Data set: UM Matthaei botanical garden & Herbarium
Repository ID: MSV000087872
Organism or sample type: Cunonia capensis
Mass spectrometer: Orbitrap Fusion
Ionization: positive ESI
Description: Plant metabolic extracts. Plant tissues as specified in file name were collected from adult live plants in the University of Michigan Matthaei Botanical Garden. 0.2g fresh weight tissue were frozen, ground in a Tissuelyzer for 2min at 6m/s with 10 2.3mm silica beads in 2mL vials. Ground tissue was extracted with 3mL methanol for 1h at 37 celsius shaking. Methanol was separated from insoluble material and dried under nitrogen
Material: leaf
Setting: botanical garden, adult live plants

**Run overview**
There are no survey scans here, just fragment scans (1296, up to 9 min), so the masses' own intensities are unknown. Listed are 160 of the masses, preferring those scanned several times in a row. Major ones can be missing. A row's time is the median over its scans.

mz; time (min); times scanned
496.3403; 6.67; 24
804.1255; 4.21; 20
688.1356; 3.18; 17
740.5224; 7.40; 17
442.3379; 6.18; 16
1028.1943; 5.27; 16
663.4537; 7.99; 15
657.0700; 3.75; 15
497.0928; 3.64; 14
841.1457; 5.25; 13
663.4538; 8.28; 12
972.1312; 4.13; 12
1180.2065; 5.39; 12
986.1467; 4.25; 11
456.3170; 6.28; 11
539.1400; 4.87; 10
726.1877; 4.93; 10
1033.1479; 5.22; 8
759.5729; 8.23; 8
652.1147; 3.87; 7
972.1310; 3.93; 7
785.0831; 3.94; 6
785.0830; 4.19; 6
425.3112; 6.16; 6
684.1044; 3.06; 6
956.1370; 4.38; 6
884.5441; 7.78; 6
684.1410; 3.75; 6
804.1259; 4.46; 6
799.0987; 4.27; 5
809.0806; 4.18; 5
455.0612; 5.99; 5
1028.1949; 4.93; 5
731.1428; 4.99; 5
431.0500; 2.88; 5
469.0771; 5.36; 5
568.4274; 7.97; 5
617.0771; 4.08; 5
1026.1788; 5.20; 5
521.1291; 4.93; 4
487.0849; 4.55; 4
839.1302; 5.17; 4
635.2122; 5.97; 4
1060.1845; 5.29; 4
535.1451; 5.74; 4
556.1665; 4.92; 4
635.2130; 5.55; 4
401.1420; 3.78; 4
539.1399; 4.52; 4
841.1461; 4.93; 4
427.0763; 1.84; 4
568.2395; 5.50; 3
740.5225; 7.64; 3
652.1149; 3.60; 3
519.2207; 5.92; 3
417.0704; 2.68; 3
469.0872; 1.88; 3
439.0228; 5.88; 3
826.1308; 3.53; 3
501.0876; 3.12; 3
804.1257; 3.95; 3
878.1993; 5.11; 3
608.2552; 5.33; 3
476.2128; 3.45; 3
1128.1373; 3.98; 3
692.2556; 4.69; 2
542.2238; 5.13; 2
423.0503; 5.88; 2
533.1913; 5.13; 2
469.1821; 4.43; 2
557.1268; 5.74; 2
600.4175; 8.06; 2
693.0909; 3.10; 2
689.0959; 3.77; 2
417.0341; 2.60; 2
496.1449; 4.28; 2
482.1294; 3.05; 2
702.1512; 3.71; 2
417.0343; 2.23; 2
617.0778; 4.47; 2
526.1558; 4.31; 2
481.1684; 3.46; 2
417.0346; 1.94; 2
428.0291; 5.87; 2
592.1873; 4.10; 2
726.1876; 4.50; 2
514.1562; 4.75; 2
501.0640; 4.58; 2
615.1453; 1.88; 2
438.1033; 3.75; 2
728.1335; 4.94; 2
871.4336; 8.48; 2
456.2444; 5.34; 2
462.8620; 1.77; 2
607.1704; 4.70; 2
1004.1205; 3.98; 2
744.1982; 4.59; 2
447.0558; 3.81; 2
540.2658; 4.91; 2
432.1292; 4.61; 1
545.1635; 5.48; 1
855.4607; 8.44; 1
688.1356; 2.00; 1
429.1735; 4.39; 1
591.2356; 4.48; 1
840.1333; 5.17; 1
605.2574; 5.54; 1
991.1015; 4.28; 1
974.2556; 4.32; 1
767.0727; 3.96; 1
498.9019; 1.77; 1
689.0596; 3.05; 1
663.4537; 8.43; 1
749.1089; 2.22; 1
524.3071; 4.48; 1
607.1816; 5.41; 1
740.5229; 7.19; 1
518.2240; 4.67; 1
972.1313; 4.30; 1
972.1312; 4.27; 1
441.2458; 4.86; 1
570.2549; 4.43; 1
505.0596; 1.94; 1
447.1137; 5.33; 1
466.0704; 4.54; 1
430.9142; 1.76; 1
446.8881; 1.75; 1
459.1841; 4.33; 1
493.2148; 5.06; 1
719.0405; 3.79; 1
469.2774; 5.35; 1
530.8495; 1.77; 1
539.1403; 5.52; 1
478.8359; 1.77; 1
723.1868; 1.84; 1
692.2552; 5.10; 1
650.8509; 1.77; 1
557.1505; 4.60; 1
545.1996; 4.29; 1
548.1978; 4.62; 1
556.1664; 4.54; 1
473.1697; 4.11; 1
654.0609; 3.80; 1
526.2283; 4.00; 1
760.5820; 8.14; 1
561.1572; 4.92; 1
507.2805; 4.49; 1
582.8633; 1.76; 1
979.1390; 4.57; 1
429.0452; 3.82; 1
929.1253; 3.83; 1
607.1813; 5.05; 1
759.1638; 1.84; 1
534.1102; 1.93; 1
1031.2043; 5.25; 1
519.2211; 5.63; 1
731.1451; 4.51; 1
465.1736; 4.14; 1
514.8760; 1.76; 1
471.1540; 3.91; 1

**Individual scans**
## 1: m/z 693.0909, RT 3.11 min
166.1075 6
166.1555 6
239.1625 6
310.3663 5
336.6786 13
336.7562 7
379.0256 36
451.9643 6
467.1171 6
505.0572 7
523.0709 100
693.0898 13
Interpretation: Tentatively O=C(O)CC(C(=O)OC1C(CO)OC(OC(=O)c2cc(O)c(O)c(O)c2)C(O)C1O)C1c2c(cc(O)c(O)c2O)C(=O)OC1C(=O)O or a related isomer (C27H26O20, [M+Na]+). This ion alone may not settle the call.
Peak formulas, by exact mass: 505.0572: C20H18NaO14+; 693.0898: C27H26NaO20+ (precursor)

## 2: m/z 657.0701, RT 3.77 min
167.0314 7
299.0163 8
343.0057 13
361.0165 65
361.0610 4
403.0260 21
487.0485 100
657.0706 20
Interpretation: Likely Corilagin, O=C(OC1OC2COC(=O)c3cc(O)c(O)c(O)c3-c3c(cc(O)c(O)c3O)C(=O)OC(C2O)C1O)c1cc(O)c(O)c(O)c1 or a close isomer (C27H22O18, [M+Na]+). Class: Tannins.
Ranked candidates for C27H22O18 [M+Na]+: Corilagin, O=C(OC1OC2COC(=O)c3cc(O)c(O)c(O)c3-c3c(cc(O)c(O)c3O)C(=O)OC(C2O)C1O)c1cc(O)c(O)c(O)c1: 38%; Strictinin, O=C(OC1OC2COC(=O)c3cc(O)c(O)c(O)c3-c3c(cc(O)c(O)c3O)C(=O)OC2C(O)C1O)c1cc(O)c(O)c(O)c1: 10%; O=C(OC(C(=O)CO)C1OC(=O)c2cc(O)c(O)c(O)c2-c2c(cc(O)c(O)c2O)C(=O)OCC1O)c1cc(O)c(O)c(O)c1: 4%; Hippomannin A, O=CC(OC(=O)c1cc(O)c(O)c(O)c1)C(O)C1OC(=O)c2cc(O)c(O)c(O)c2-c2c(cc(O)c(O)c2O)C(=O)OCC1O: 3%; other: 45%
Peak formulas, by exact mass: 167.0314: C6H8NaO4+; 299.0163: C13H8NaO7+; 343.0057: C14H8NaO9+; 361.0165: C14H10NaO10+; 487.0485: C20H16NaO13+; 657.0706: C27H22NaO18+ (precursor)

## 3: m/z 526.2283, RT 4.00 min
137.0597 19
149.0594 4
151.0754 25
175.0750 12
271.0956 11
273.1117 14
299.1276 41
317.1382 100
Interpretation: Tentatively 4,7'-Epoxy-3'-methoxy-4',5,9,9'-lignanetetrol 9'-glucoside, COc1cc(C2Oc3c(O)cc(CCCO)cc3C2COC2OC(CO)C(O)C(O)C2O)ccc1O or a related isomer (C25H32O11, [M+NH4]+). Class: 2-arylbenzofuran flavonoids.
Ranked candidates for C25H32O11 [M+NH4]+: 4,7'-Epoxy-3'-methoxy-4',5,9,9'-lignanetetrol 9'-glucoside, COc1cc(C2Oc3c(O)cc(CCCO)cc3C2COC2OC(CO)C(O)C(O)C2O)ccc1O: 28%; Massonianoside D, COc1cc(C2Oc3c(O)cc(CCCO)cc3C2CO)ccc1OC1OC(CO)C(O)C(O)C1O: 4%; other: 68%
Peak formulas, by exact mass: 137.0597: C8H9O2+; 149.0594: C9H9O2+; 151.0754: C9H11O2+; 175.0750: C11H11O2+; 271.0956: C16H15O4+; 273.1117: C16H17O4+; 299.1276: C18H19O4+; 317.1382: C18H21O5+

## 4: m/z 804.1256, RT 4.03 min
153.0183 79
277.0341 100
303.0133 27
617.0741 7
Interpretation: Tentatively O=C(OC1OC2COC(=O)c3cc(O)c(O)c(O)c3-c3c(cc(O)c(O)c3O)C(=O)OC(C2O)C1OC(=O)c1cc(O)c(O)c(O)c1)c1cc(O)c(O)c(O)c1 or a related isomer (C34H26O22, [M+NH4]+). Class: Tannins.
Peak formulas, by exact mass: 153.0183: C7H5O4+; 277.0341: C13H9O7+

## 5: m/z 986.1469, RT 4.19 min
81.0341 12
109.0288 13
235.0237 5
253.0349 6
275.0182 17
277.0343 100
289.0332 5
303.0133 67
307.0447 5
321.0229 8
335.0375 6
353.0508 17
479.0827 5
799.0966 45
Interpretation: Tentatively COC(=O)CC1C(=O)OC2C3COC(=O)c4cc(O)c(O)c(O)c4-c4c(cc(O)c(O)c4O)C(=O)OC2C(OC(=O)c2cc(O)c(O)c4c2C1C(O)C(=O)O4)C(OC(=O)c1cc(O)c(O)c(O)c1)O3 or a related isomer (C42H32O27, [M+NH4]+). Class: Tannins.
Ranked candidates for C42H32O27 [M+NH4]+: COC(=O)CC1C(=O)OC2C3COC(=O)c4cc(O)c(O)c(O)c4-c4c(cc(O)c(O)c4O)C(=O)OC2C(OC(=O)c2cc(O)c(O)c4c2C1C(O)C(=O)O4)C(OC(=O)c1cc(O)c(O)c(O)c1)O3: 32%; C=C1OC(C(=O)O)C(C(=CC(=O)O)C(=O)OC2C3COC(=O)c4cc(O)c(O)c(O)c4-c4c(cc(O)c(O)c4O)C(=O)OC2C(O)C(OC(=O)c2cc(O)c(O)c(O)c2)O3)c2c1cc(O)c(O)c2O: 6%; O=COCC1C(=O)OC2C3COC(=O)c4cc(O)c(O)c(O)c4-c4c(cc(O)c(O)c4O)C(=O)COC2C(OC(=O)c2cc(O)c(O)c4c2C1C(O)C(=O)O4)C(OC(=O)c1cc(O)c(O)c(O)c1)O3: 4%; other: 58%
Peak formulas, by exact mass: 81.0341: C5H5O+; 109.0288: C6H5O2+; 235.0237: C11H7O6+; 253.0349: C11H9O7+; 275.0182: C13H7O7+; 277.0343: C13H9O7+; 289.0332: C14H9O7+; 307.0447: C14H11O8+; 321.0229: C14H9O9+; 353.0508: C15H13O10+; 479.0827: C21H19O13+; 799.0966: C35H27O22+

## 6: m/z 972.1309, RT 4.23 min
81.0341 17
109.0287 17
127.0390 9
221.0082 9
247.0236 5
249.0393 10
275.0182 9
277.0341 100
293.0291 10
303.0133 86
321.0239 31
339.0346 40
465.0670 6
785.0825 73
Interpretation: Tentatively O=C(O)CC1C(=O)Oc2c(O)c(O)cc3c2C1C(O)C(=O)OC1C2COC(=O)c4cc(O)c(O)c(O)c4-c4c(cc(O)c(O)c4O)C(=O)OC1C(OC3=O)C(OC(=O)c1cc(O)c(O)c(O)c1)O2 or a related isomer (C41H30O27, [M+NH4]+). Class: Tannins.
Peak formulas, by exact mass: 81.0341: C5H5O+; 109.0287: C6H5O2+; 247.0236: C12H7O6+; 249.0393: C12H9O6+; 275.0182: C13H7O7+; 277.0341: C13H9O7+; 293.0291: C13H9O8+; 321.0239: C14H9O9+; 339.0346: C14H11O10+; 465.0670: C20H17O13+; 785.0825: C34H25O22+

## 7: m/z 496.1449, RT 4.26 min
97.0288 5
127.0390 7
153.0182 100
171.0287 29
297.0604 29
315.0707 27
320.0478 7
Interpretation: Tentatively O=C(O)C=Cc1ccc(OC2OC(COC(=O)c3cc(O)c(O)c(O)c3)C(O)C(O)C2O)cc1 or a related isomer (C22H22O12, [M+NH4]+).
Ranked candidates for C22H22O12 [M+NH4]+: O=C(O)C=Cc1ccc(OC2OC(COC(=O)c3cc(O)c(O)c(O)c3)C(O)C(O)C2O)cc1: 34%; other: 66%
Peak formulas, by exact mass: 97.0288: C5H5O2+; 153.0182: C7H5O4+; 171.0287: C7H7O5+; 297.0604: C13H13O8+; 315.0707: C13H15O9+

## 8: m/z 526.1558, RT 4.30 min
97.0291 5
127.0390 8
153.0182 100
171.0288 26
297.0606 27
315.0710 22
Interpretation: Neutral formula C23H24O13 ([M+NH4]+); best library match 5,8-dihydroxy-4-oxo-1,2,3,4-tetrahydro-1-naphthalenyl 6-o-(3,4,5-trihydroxybenzoyl)-beta-d-glucopyranoside, SMILES O=C(OCC1OC(OC2CCC(=O)c3c(O)ccc(O)c32)C(O)C(O)C1O)c1cc(O)c(O)c(O)c1. Stereochemistry is not determined.
Peak formulas, by exact mass: 97.0291: C5H5O2+; 153.0182: C7H5O4+; 171.0288: C7H7O5+; 297.0606: C13H13O8+; 315.0710: C13H15O9+

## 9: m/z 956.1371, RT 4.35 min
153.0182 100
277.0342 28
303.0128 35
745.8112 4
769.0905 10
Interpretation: Tentatively Tellimagrandin II, O=C(OC1OC2COC(=O)c3cc(O)c(O)c(O)c3-c3c(cc(O)c(O)c3O)C(=O)OC2C(OC(=O)c2cc(O)c(O)c(O)c2)C1OC(=O)c1cc(O)c(O)c(O)c1)c1cc(O)c(O)c(O)c1 or a related isomer (C41H30O26, [M+NH4]+). Class: Tannins.
Ranked candidates for C41H30O26 [M+NH4]+: Tellimagrandin II, O=C(OC1OC2COC(=O)c3cc(O)c(O)c(O)c3-c3c(cc(O)c(O)c3O)C(=O)OC2C(OC(=O)c2cc(O)c(O)c(O)c2)C1OC(=O)c1cc(O)c(O)c(O)c1)c1cc(O)c(O)c(O)c1: 33%; Nupharin A, O=C(OCC1OC(OC(=O)c2cc(O)c(O)c(O)c2)C(OC(=O)c2cc(O)c(O)c(O)c2)C2OC(=O)c3cc(O)c(O)c(O)c3-c3c(cc(O)c(O)c3O)C(=O)OC12)c1cc(O)c(O)c(O)c1: 17%; Punicafolin, O=C(OC1OC2COC(=O)c3cc(O)c(O)c(O)c3-c3c(cc(O)c(O)c3O)C(=O)OC(C2OC(=O)c2cc(O)c(O)c(O)c2)C1OC(=O)c1cc(O)c(O)c(O)c1)c1cc(O)c(O)c(O)c1: 5%; O=C1C(O)=CC2C(=O)OC3C(OC(=O)c4cc(O)c(O)c(O)c4)OC(COC(=O)c4cc(O)c(O)c(O)c4)C(OC(=O)c4cc(O)c(O)c(O)c4C2=C1O)C3OC(=O)c1cc(O)c(O)c(O)c1: 4%; other: 41%
Peak formulas, by exact mass: 153.0182: C7H5O4+; 277.0342: C13H9O7+; 769.0905: C34H25O21+

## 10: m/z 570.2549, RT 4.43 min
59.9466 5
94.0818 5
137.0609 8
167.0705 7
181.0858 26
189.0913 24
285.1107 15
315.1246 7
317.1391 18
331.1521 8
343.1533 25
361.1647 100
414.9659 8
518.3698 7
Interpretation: Tentatively COc1cc(C2Oc3c(OC)cc(CCCO)cc3C2COC2OC(CO)C(O)C(O)C2O)cc(OC)c1O or a related isomer (C27H36O12, [M+NH4]+). Class: 2-arylbenzofuran flavonoids.
Peak formulas, by exact mass: 167.0705: C9H11O3+; 181.0858: C10H13O3+; 189.0913: C12H13O2+; 315.1246: C18H19O5+; 317.1391: C18H21O5+; 343.1533: C20H23O5+; 361.1647: C20H25O6+

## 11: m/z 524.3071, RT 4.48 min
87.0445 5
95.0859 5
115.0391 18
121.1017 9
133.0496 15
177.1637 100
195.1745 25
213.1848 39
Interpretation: Level 3: C24H42O11 | [M+NH4]+ | C1(C)CC(OC2OC(COC3OCC(O)(CO)C3O)C(O)C(O)C2O)CC(C)(C)C1C=CC(C)O or isomer. (Prenol lipids).
Peak formulas, by exact mass: 87.0445: C4H7O2+; 115.0391: C5H7O3+; 121.1017: C9H13+; 133.0496: C5H9O4+; 177.1637: C13H21+; 195.1745: C13H23O+

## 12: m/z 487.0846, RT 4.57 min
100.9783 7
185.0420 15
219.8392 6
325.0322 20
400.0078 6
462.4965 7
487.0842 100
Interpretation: Tentatively Hyperoside, O=c1c(OC2OC(CO)C(O)C(O)C2O)c(-c2ccc(O)c(O)c2)oc2cc(O)cc(O)c12 or a related isomer (C21H20O12, [M+Na]+). Class: Flavonoids.
Ranked candidates for C21H20O12 [M+Na]+: Hyperoside, O=c1c(OC2OC(CO)C(O)C(O)C2O)c(-c2ccc(O)c(O)c2)oc2cc(O)cc(O)c12: 35%; Isoquercitroside, O=c1c(OC2OC(C(O)CO)C(O)C2O)c(-c2ccc(O)c(O)c2)oc2cc(O)cc(O)c12: 5%; O=c1c(OC2OC(O)C(O)C(O)C2CO)c(-c2ccc(O)c(O)c2)oc2cc(O)cc(O)c12: 4%; other: 56%
Peak formulas, by exact mass: 185.0420: C6H10NaO5+; 325.0322: C15H10NaO7+; 487.0842: C21H20NaO12+ (precursor)

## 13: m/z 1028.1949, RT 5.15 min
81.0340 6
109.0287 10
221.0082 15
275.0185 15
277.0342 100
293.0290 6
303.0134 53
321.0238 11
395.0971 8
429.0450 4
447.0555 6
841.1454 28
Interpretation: C45H42NO27+; most likely C45H38O27 as [M+NH4]+. No structure assigned. Class: Tannins.
Ranked candidates for C45H38O27 [M+NH4]+: CCCCOC(=O)CC1C(=O)OC2C3COC(=O)c4cc(O)c(O)c(O)c4-c4c(cc(O)c(O)c4O)C(=O)OC2C(OC(=O)c2cc(O)c(O)c4c2C1C(O)C(=O)O4)C(OC(=O)c1cc(O)c(O)c(O)c1)O3 (in silico): 15%; other: 85%
Peak formulas, by exact mass: 81.0340: C5H5O+; 109.0287: C6H5O2+; 275.0185: C13H7O7+; 277.0342: C13H9O7+; 293.0290: C13H9O8+; 321.0238: C14H9O9+; 395.0971: C18H19O10+; 429.0450: C20H13O11+; 447.0555: C20H15O12+; 841.1454: C38H33O22+

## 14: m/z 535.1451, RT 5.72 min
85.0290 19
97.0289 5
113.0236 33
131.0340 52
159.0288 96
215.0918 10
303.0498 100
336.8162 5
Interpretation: Tentatively Parthenosin, CCCCOC(=O)C1OC(Oc2c(-c3ccc(O)c(O)c3)oc3cc(O)cc(O)c3c2=O)C(O)C(O)C1O or a related isomer (C25H26O13, [M+H]+). Class: Flavonoids.
Peak formulas, by exact mass: 85.0290: C4H5O2+; 97.0289: C5H5O2+; 113.0236: C5H5O3+; 131.0340: C5H7O4+; 159.0288: C6H7O5+; 215.0918: C10H15O5+; 303.0498: C15H11O7+

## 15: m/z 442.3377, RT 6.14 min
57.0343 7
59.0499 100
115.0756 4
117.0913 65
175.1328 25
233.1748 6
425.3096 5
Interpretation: [M+NH4]+ of C21H44O8, probably PPG (7), CC(O)COC(C)COC(C)COC(C)COC(C)COC(C)COC(C)CO. Class: Organooxygen compounds.
Ranked candidates for C21H44O8 [M+NH4]+: PPG (7), CC(O)COC(C)COC(C)COC(C)COC(C)COC(C)COC(C)CO: 86%; CC(O)COCC(C)OCC(C)OCC(C)OCC(C)OCC(C)OCC(C)O: 3%; other: 11%
Peak formulas, by exact mass: 57.0343: C3H5O+; 59.0499: C3H7O+; 115.0756: C6H11O2+; 117.0913: C6H13O2+; 175.1328: C9H19O3+; 233.1748: C12H25O4+; 425.3096: C21H45O8+

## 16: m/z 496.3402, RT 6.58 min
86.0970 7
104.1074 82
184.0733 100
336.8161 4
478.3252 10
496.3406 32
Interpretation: Level 3: LPC 16:0 | C24H50NO7P | [M+H]+.
Peak formulas, by exact mass: 86.0970: C5H12N+; 104.1074: C5H14NO+; 184.0733: C5H15NO4P+; 496.3406: C24H51NO7P+ (precursor)

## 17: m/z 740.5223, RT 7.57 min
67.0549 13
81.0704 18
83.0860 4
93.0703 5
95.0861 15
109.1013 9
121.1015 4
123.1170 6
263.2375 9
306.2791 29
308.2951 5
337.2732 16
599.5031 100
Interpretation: [M+H]+ of PE 36:4, C41H74NO8P (rule-based lipid annotation).
Peak formulas, by exact mass: 67.0549: C5H7+; 81.0704: C6H9+; 83.0860: C6H11+; 93.0703: C7H9+; 95.0861: C7H11+; 109.1013: C8H13+; 121.1015: C9H13+; 123.1170: C9H15+; 263.2375: C18H31O+; 306.2791: C20H36NO+; 308.2951: C20H38NO+; 337.2732: C21H37O3+; 599.5031: C39H67O4+

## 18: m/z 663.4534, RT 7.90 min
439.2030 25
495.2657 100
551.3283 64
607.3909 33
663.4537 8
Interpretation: Level 2: Tris(2,4-di-tert-butylphenyl)phosphate | C42H63O4P | [M+H]+ | CC(C)(C)c1ccc(OP(=O)(Oc2ccc(C(C)(C)C)cc2C(C)(C)C)Oc2ccc(C(C)(C)C)cc2C(C)(C)C)c(C(C)(C)C)c1.
Peak formulas, by exact mass: 439.2030: C26H32O4P+; 495.2657: C30H40O4P+; 551.3283: C34H48O4P+; 607.3909: C38H56O4P+; 663.4537: C42H64O4P+ (precursor)

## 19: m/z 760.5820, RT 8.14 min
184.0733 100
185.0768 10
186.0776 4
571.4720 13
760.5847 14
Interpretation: Level 3: PC 34:1 | C42H82NO8P | [M+H]+.
Peak formulas, by exact mass: 184.0733: C5H15NO4P+; 760.5847: C42H83NO8P+ (precursor)

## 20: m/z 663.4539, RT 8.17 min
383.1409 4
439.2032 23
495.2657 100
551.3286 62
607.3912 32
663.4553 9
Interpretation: Level 2: Tris(2,4-di-tert-butylphenyl)phosphate | C42H63O4P | [M+H]+ | CC(C)(C)c1ccc(OP(=O)(Oc2ccc(C(C)(C)C)cc2C(C)(C)C)Oc2ccc(C(C)(C)C)cc2C(C)(C)C)c(C(C)(C)C)c1. (Organic acids and derivatives / Organic phosphoric acids and derivatives).
Peak formulas, by exact mass: 383.1409: C22H24O4P+; 439.2032: C26H32O4P+; 495.2657: C30H40O4P+; 551.3286: C34H48O4P+; 607.3912: C38H56O4P+; 663.4553: C42H64O4P+ (precursor)

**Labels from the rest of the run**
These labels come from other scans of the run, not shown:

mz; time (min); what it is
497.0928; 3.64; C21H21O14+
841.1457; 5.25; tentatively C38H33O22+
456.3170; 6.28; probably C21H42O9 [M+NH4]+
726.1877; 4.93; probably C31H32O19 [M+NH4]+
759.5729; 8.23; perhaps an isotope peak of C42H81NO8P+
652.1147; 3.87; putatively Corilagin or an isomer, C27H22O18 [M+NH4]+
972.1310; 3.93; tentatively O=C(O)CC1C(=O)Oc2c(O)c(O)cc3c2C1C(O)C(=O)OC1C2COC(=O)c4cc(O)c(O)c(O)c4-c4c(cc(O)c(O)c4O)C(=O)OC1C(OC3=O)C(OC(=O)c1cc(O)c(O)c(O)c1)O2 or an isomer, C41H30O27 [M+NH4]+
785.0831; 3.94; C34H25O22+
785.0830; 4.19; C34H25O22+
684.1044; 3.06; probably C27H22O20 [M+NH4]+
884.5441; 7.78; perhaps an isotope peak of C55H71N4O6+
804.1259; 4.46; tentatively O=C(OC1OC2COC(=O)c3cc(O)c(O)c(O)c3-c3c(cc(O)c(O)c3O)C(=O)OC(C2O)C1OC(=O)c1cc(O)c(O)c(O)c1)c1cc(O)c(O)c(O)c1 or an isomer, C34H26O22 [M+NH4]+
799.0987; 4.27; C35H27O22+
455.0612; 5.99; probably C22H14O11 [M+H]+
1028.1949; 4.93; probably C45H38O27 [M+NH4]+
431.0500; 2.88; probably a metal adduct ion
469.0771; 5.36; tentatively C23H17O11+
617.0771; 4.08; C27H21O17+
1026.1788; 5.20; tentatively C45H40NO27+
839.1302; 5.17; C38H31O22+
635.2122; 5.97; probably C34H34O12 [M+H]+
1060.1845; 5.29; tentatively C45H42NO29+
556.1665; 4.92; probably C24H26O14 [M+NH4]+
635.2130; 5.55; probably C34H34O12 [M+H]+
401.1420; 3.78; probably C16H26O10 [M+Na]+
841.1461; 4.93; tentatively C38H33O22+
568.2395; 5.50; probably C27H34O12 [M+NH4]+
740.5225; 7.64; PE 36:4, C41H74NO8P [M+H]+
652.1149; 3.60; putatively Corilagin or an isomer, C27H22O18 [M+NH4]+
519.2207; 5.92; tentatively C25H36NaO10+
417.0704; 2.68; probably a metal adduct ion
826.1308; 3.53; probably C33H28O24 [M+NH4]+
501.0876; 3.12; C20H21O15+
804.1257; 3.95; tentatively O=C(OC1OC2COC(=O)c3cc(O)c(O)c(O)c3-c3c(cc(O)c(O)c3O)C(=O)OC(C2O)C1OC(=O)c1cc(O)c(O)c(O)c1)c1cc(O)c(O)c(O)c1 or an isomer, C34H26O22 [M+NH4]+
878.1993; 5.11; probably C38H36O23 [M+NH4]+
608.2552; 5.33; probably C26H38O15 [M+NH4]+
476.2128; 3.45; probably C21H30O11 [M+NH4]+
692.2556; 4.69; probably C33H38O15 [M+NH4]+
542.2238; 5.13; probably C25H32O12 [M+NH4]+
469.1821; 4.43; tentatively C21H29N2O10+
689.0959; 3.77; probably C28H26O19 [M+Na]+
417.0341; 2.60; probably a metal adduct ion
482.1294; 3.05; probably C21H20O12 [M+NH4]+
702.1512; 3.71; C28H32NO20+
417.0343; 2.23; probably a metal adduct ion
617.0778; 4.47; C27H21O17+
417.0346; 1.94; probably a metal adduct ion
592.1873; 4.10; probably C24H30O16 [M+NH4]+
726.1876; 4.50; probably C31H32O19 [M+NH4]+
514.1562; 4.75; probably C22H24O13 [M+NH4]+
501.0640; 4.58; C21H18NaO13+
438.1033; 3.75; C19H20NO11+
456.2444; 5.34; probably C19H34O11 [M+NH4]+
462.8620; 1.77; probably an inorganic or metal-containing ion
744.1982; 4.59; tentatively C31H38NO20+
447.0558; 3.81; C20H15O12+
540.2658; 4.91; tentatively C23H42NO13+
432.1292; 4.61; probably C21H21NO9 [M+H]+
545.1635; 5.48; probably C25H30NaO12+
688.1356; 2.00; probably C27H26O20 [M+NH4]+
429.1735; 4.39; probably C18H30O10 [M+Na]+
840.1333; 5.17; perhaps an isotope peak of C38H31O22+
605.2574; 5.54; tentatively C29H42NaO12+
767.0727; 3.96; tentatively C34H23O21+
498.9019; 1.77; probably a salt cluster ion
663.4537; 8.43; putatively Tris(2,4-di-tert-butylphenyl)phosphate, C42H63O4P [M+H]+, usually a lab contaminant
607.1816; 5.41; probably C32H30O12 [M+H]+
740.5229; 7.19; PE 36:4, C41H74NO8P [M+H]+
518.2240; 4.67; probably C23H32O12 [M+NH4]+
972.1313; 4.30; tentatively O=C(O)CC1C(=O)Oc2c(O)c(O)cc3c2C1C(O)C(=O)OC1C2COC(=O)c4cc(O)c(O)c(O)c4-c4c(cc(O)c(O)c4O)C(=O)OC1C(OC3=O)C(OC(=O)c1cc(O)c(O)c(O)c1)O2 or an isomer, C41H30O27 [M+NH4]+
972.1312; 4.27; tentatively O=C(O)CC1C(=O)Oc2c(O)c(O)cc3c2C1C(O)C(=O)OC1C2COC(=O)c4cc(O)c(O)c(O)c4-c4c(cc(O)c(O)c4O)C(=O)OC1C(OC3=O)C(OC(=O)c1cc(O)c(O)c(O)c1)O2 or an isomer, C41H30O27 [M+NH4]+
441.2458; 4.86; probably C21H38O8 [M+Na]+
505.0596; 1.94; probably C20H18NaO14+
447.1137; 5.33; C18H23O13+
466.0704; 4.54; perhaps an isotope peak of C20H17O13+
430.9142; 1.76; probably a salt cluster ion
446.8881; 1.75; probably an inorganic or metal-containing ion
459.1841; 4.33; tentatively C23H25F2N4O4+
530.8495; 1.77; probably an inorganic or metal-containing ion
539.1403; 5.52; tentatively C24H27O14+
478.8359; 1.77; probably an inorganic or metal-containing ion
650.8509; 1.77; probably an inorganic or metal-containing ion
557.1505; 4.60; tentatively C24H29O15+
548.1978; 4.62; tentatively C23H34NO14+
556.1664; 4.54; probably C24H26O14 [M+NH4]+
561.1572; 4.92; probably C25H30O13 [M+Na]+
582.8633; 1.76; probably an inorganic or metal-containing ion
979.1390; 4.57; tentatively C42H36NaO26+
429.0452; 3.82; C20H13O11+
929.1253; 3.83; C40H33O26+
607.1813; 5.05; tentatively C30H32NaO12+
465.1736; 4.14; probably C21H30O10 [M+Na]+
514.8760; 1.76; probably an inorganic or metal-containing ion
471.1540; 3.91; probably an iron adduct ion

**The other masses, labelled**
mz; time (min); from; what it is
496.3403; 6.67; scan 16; LPC 16:0, C24H50NO7P [M+H]+
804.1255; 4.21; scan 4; tentatively O=C(OC1OC2COC(=O)c3cc(O)c(O)c(O)c3-c3c(cc(O)c(O)c3O)C(=O)OC(C2O)C1OC(=O)c1cc(O)c(O)c(O)c1)c1cc(O)c(O)c(O)c1 or an isomer, C34H26O22 [M+NH4]+
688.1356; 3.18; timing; probably [M+NH4]+ of the molecule that gives 693.0909 (C27H26O20)
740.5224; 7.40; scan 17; PE 36:4, C41H74NO8P [M+H]+
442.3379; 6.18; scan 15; likely PPG (7), C21H44O8 [M+NH4]+, usually a lab contaminant
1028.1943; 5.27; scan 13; probably C45H38O27 [M+NH4]+
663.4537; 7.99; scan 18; putatively Tris(2,4-di-tert-butylphenyl)phosphate, C42H63O4P [M+H]+, usually a lab contaminant
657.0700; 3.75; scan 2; likely Corilagin or an isomer, C27H22O18 [M+Na]+
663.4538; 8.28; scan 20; putatively Tris(2,4-di-tert-butylphenyl)phosphate, C42H63O4P [M+H]+, usually a lab contaminant
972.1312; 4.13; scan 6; tentatively O=C(O)CC1C(=O)Oc2c(O)c(O)cc3c2C1C(O)C(=O)OC1C2COC(=O)c4cc(O)c(O)c(O)c4-c4c(cc(O)c(O)c4O)C(=O)OC1C(OC3=O)C(OC(=O)c1cc(O)c(O)c(O)c1)O2 or an isomer, C41H30O27 [M+NH4]+
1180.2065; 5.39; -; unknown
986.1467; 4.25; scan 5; tentatively COC(=O)CC1C(=O)OC2C3COC(=O)c4cc(O)c(O)c(O)c4-c4c(cc(O)c(O)c4O)C(=O)OC2C(OC(=O)c2cc(O)c(O)c4c2C1C(O)C(=O)O4)C(OC(=O)c1cc(O)c(O)c(O)c1)O3 or an isomer, C42H32O27 [M+NH4]+
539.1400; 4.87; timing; probably [M+H]+ of the molecule that gives 556.1665 (C24H26O14)
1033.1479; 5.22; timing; probably [M+Na]+ of the molecule that gives 1028.1943 (C45H38O27)
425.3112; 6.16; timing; probably [M+H]+ of the molecule that gives 442.3379 (likely PPG (7)), usually a lab contaminant
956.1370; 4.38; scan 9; tentatively Tellimagrandin II or an isomer, C41H30O26 [M+NH4]+
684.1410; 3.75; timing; probably [M+NH4]+ of the molecule that gives 689.0959 (C28H26O19)
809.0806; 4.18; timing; probably [M+Na]+ of the molecule that gives 804.1255 (C34H26O22)
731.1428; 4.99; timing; probably [M+Na]+ of the molecule that gives 726.1877 (C31H32O19)
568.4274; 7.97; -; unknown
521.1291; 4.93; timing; probably [M+H-H2O]+ of the molecule that gives 556.1665 (C24H26O14)
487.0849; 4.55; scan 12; tentatively Hyperoside or an isomer, C21H20O12 [M+Na]+
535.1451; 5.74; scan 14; tentatively Parthenosin or an isomer, C25H26O13 [M+H]+
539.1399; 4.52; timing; probably [M+H]+ of the molecule that gives 556.1664 (C24H26O14)
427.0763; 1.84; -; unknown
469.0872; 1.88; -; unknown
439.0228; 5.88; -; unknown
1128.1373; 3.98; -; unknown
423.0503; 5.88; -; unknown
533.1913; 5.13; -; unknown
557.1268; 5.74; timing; probably [M+Na]+ of the molecule that gives 535.1451 (tentatively Parthenosin or an isomer)
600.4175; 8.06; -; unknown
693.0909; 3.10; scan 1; tentatively O=C(O)CC(C(=O)OC1C(CO)OC(OC(=O)c2cc(O)c(O)c(O)c2)C(O)C1O)C1c2c(cc(O)c(O)c2O)C(=O)OC1C(=O)O or an isomer, C27H26O20 [M+Na]+
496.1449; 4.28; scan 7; tentatively O=C(O)C=Cc1ccc(OC2OC(COC(=O)c3cc(O)c(O)c(O)c3)C(O)C(O)C2O)cc1 or an isomer, C22H22O12 [M+NH4]+
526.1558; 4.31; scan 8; putatively 5,8-dihydroxy-4-oxo-1,2,3,4-tetrahydro-1-naphthalenyl 6-o-(3,4,5-trihydroxybenzoyl)-beta-d-glucopyranoside or an isomer, C23H24O13 [M+NH4]+
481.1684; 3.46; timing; probably [M+Na]+ of the molecule that gives 476.2128 (C21H30O11)
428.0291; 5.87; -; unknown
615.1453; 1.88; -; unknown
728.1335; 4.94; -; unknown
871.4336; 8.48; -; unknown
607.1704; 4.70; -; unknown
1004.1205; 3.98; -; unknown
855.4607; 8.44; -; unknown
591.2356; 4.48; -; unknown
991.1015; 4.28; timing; probably [M+Na]+ of the molecule that gives 986.1467 (C42H32O27)
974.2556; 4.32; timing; probably [2M+NH4]+ of the molecule that gives 496.1449 (C22H22O12)
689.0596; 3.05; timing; probably [M+Na]+ of the molecule that gives 684.1044 (C27H22O20)
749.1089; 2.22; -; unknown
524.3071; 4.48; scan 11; tentatively CC(O)C=CC1C(C)CC(OC2OC(COC3OCC(O)(CO)C3O)C(O)C(O)C2O)CC1(C)C or an isomer, C24H42O11 [M+NH4]+
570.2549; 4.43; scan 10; tentatively COc1cc(C2Oc3c(OC)cc(CCCO)cc3C2COC2OC(CO)C(O)C(O)C2O)cc(OC)c1O or an isomer, C27H36O12 [M+NH4]+
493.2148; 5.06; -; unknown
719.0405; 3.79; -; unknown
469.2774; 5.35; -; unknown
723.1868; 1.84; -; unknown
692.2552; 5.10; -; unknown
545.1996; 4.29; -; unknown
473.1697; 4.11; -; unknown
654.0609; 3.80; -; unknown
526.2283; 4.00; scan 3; tentatively 4,7'-Epoxy-3'-methoxy-4',5,9,9'-lignanetetrol 9'-glucoside or an isomer, C25H32O11 [M+NH4]+
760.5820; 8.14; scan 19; PC 34:1, C42H82NO8P [M+H]+
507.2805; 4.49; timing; probably [M+H]+ of the molecule that gives 524.3071 (C24H42O11)
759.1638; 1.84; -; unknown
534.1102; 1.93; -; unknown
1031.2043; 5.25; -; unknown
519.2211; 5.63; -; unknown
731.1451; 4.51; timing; probably [M+Na]+ of the molecule that gives 726.1876 (C31H32O19)

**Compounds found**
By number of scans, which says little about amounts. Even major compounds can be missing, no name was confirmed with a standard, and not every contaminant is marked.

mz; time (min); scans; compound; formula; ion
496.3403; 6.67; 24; LPC 16:0; C24H50NO7P; [M+H]+
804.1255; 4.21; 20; tentatively O=C(OC1OC2COC(=O)c3cc(O)c(O)c(O)c3-c3c(cc(O)c(O)c3O)C(=O)OC(C2O)C1OC(=O)c1cc(O)c(O)c(O)c1)c1cc(O)c(O)c(O)c1 or an isomer; C34H26O22; [M+NH4]+
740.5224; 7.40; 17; PE 36:4; C41H74NO8P; [M+H]+
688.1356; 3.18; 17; tentatively O=C(O)CC(C(=O)OC1C(CO)OC(OC(=O)c2cc(O)c(O)c(O)c2)C(O)C1O)C1c2c(cc(O)c(O)c2O)C(=O)OC1C(=O)O or an isomer; C27H26O20; probably [M+NH4]+
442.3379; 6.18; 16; likely PPG (7), usually a lab contaminant; C21H44O8; [M+NH4]+
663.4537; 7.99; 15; putatively Tris(2,4-di-tert-butylphenyl)phosphate, usually a lab contaminant; C42H63O4P; [M+H]+
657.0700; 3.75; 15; likely Corilagin or an isomer; C27H22O18; [M+Na]+
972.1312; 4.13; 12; tentatively O=C(O)CC1C(=O)Oc2c(O)c(O)cc3c2C1C(O)C(=O)OC1C2COC(=O)c4cc(O)c(O)c(O)c4-c4c(cc(O)c(O)c4O)C(=O)OC1C(OC3=O)C(OC(=O)c1cc(O)c(O)c(O)c1)O2 or an isomer; C41H30O27; [M+NH4]+
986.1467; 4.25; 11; tentatively COC(=O)CC1C(=O)OC2C3COC(=O)c4cc(O)c(O)c(O)c4-c4c(cc(O)c(O)c4O)C(=O)OC2C(OC(=O)c2cc(O)c(O)c4c2C1C(O)C(=O)O4)C(OC(=O)c1cc(O)c(O)c(O)c1)O3 or an isomer; C42H32O27; [M+NH4]+
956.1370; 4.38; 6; tentatively Tellimagrandin II or an isomer; C41H30O26; [M+NH4]+
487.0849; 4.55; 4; tentatively Hyperoside or an isomer; C21H20O12; [M+Na]+
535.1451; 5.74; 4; tentatively Parthenosin or an isomer; C25H26O13; [M+H]+
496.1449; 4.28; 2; tentatively O=C(O)C=Cc1ccc(OC2OC(COC(=O)c3cc(O)c(O)c(O)c3)C(O)C(O)C2O)cc1 or an isomer; C22H22O12; [M+NH4]+
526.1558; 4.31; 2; putatively 5,8-dihydroxy-4-oxo-1,2,3,4-tetrahydro-1-naphthalenyl 6-o-(3,4,5-trihydroxybenzoyl)-beta-d-glucopyranoside or an isomer; C23H24O13; [M+NH4]+
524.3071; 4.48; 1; tentatively CC(O)C=CC1C(C)CC(OC2OC(COC3OCC(O)(CO)C3O)C(O)C(O)C2O)CC1(C)C or an isomer; C24H42O11; [M+NH4]+
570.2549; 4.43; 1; tentatively COc1cc(C2Oc3c(OC)cc(CCCO)cc3C2COC2OC(CO)C(O)C(O)C2O)cc(OC)c1O or an isomer; C27H36O12; [M+NH4]+
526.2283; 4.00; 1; tentatively 4,7'-Epoxy-3'-methoxy-4',5,9,9'-lignanetetrol 9'-glucoside or an isomer; C25H32O11; [M+NH4]+
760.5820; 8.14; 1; PC 34:1; C42H82NO8P; [M+H]+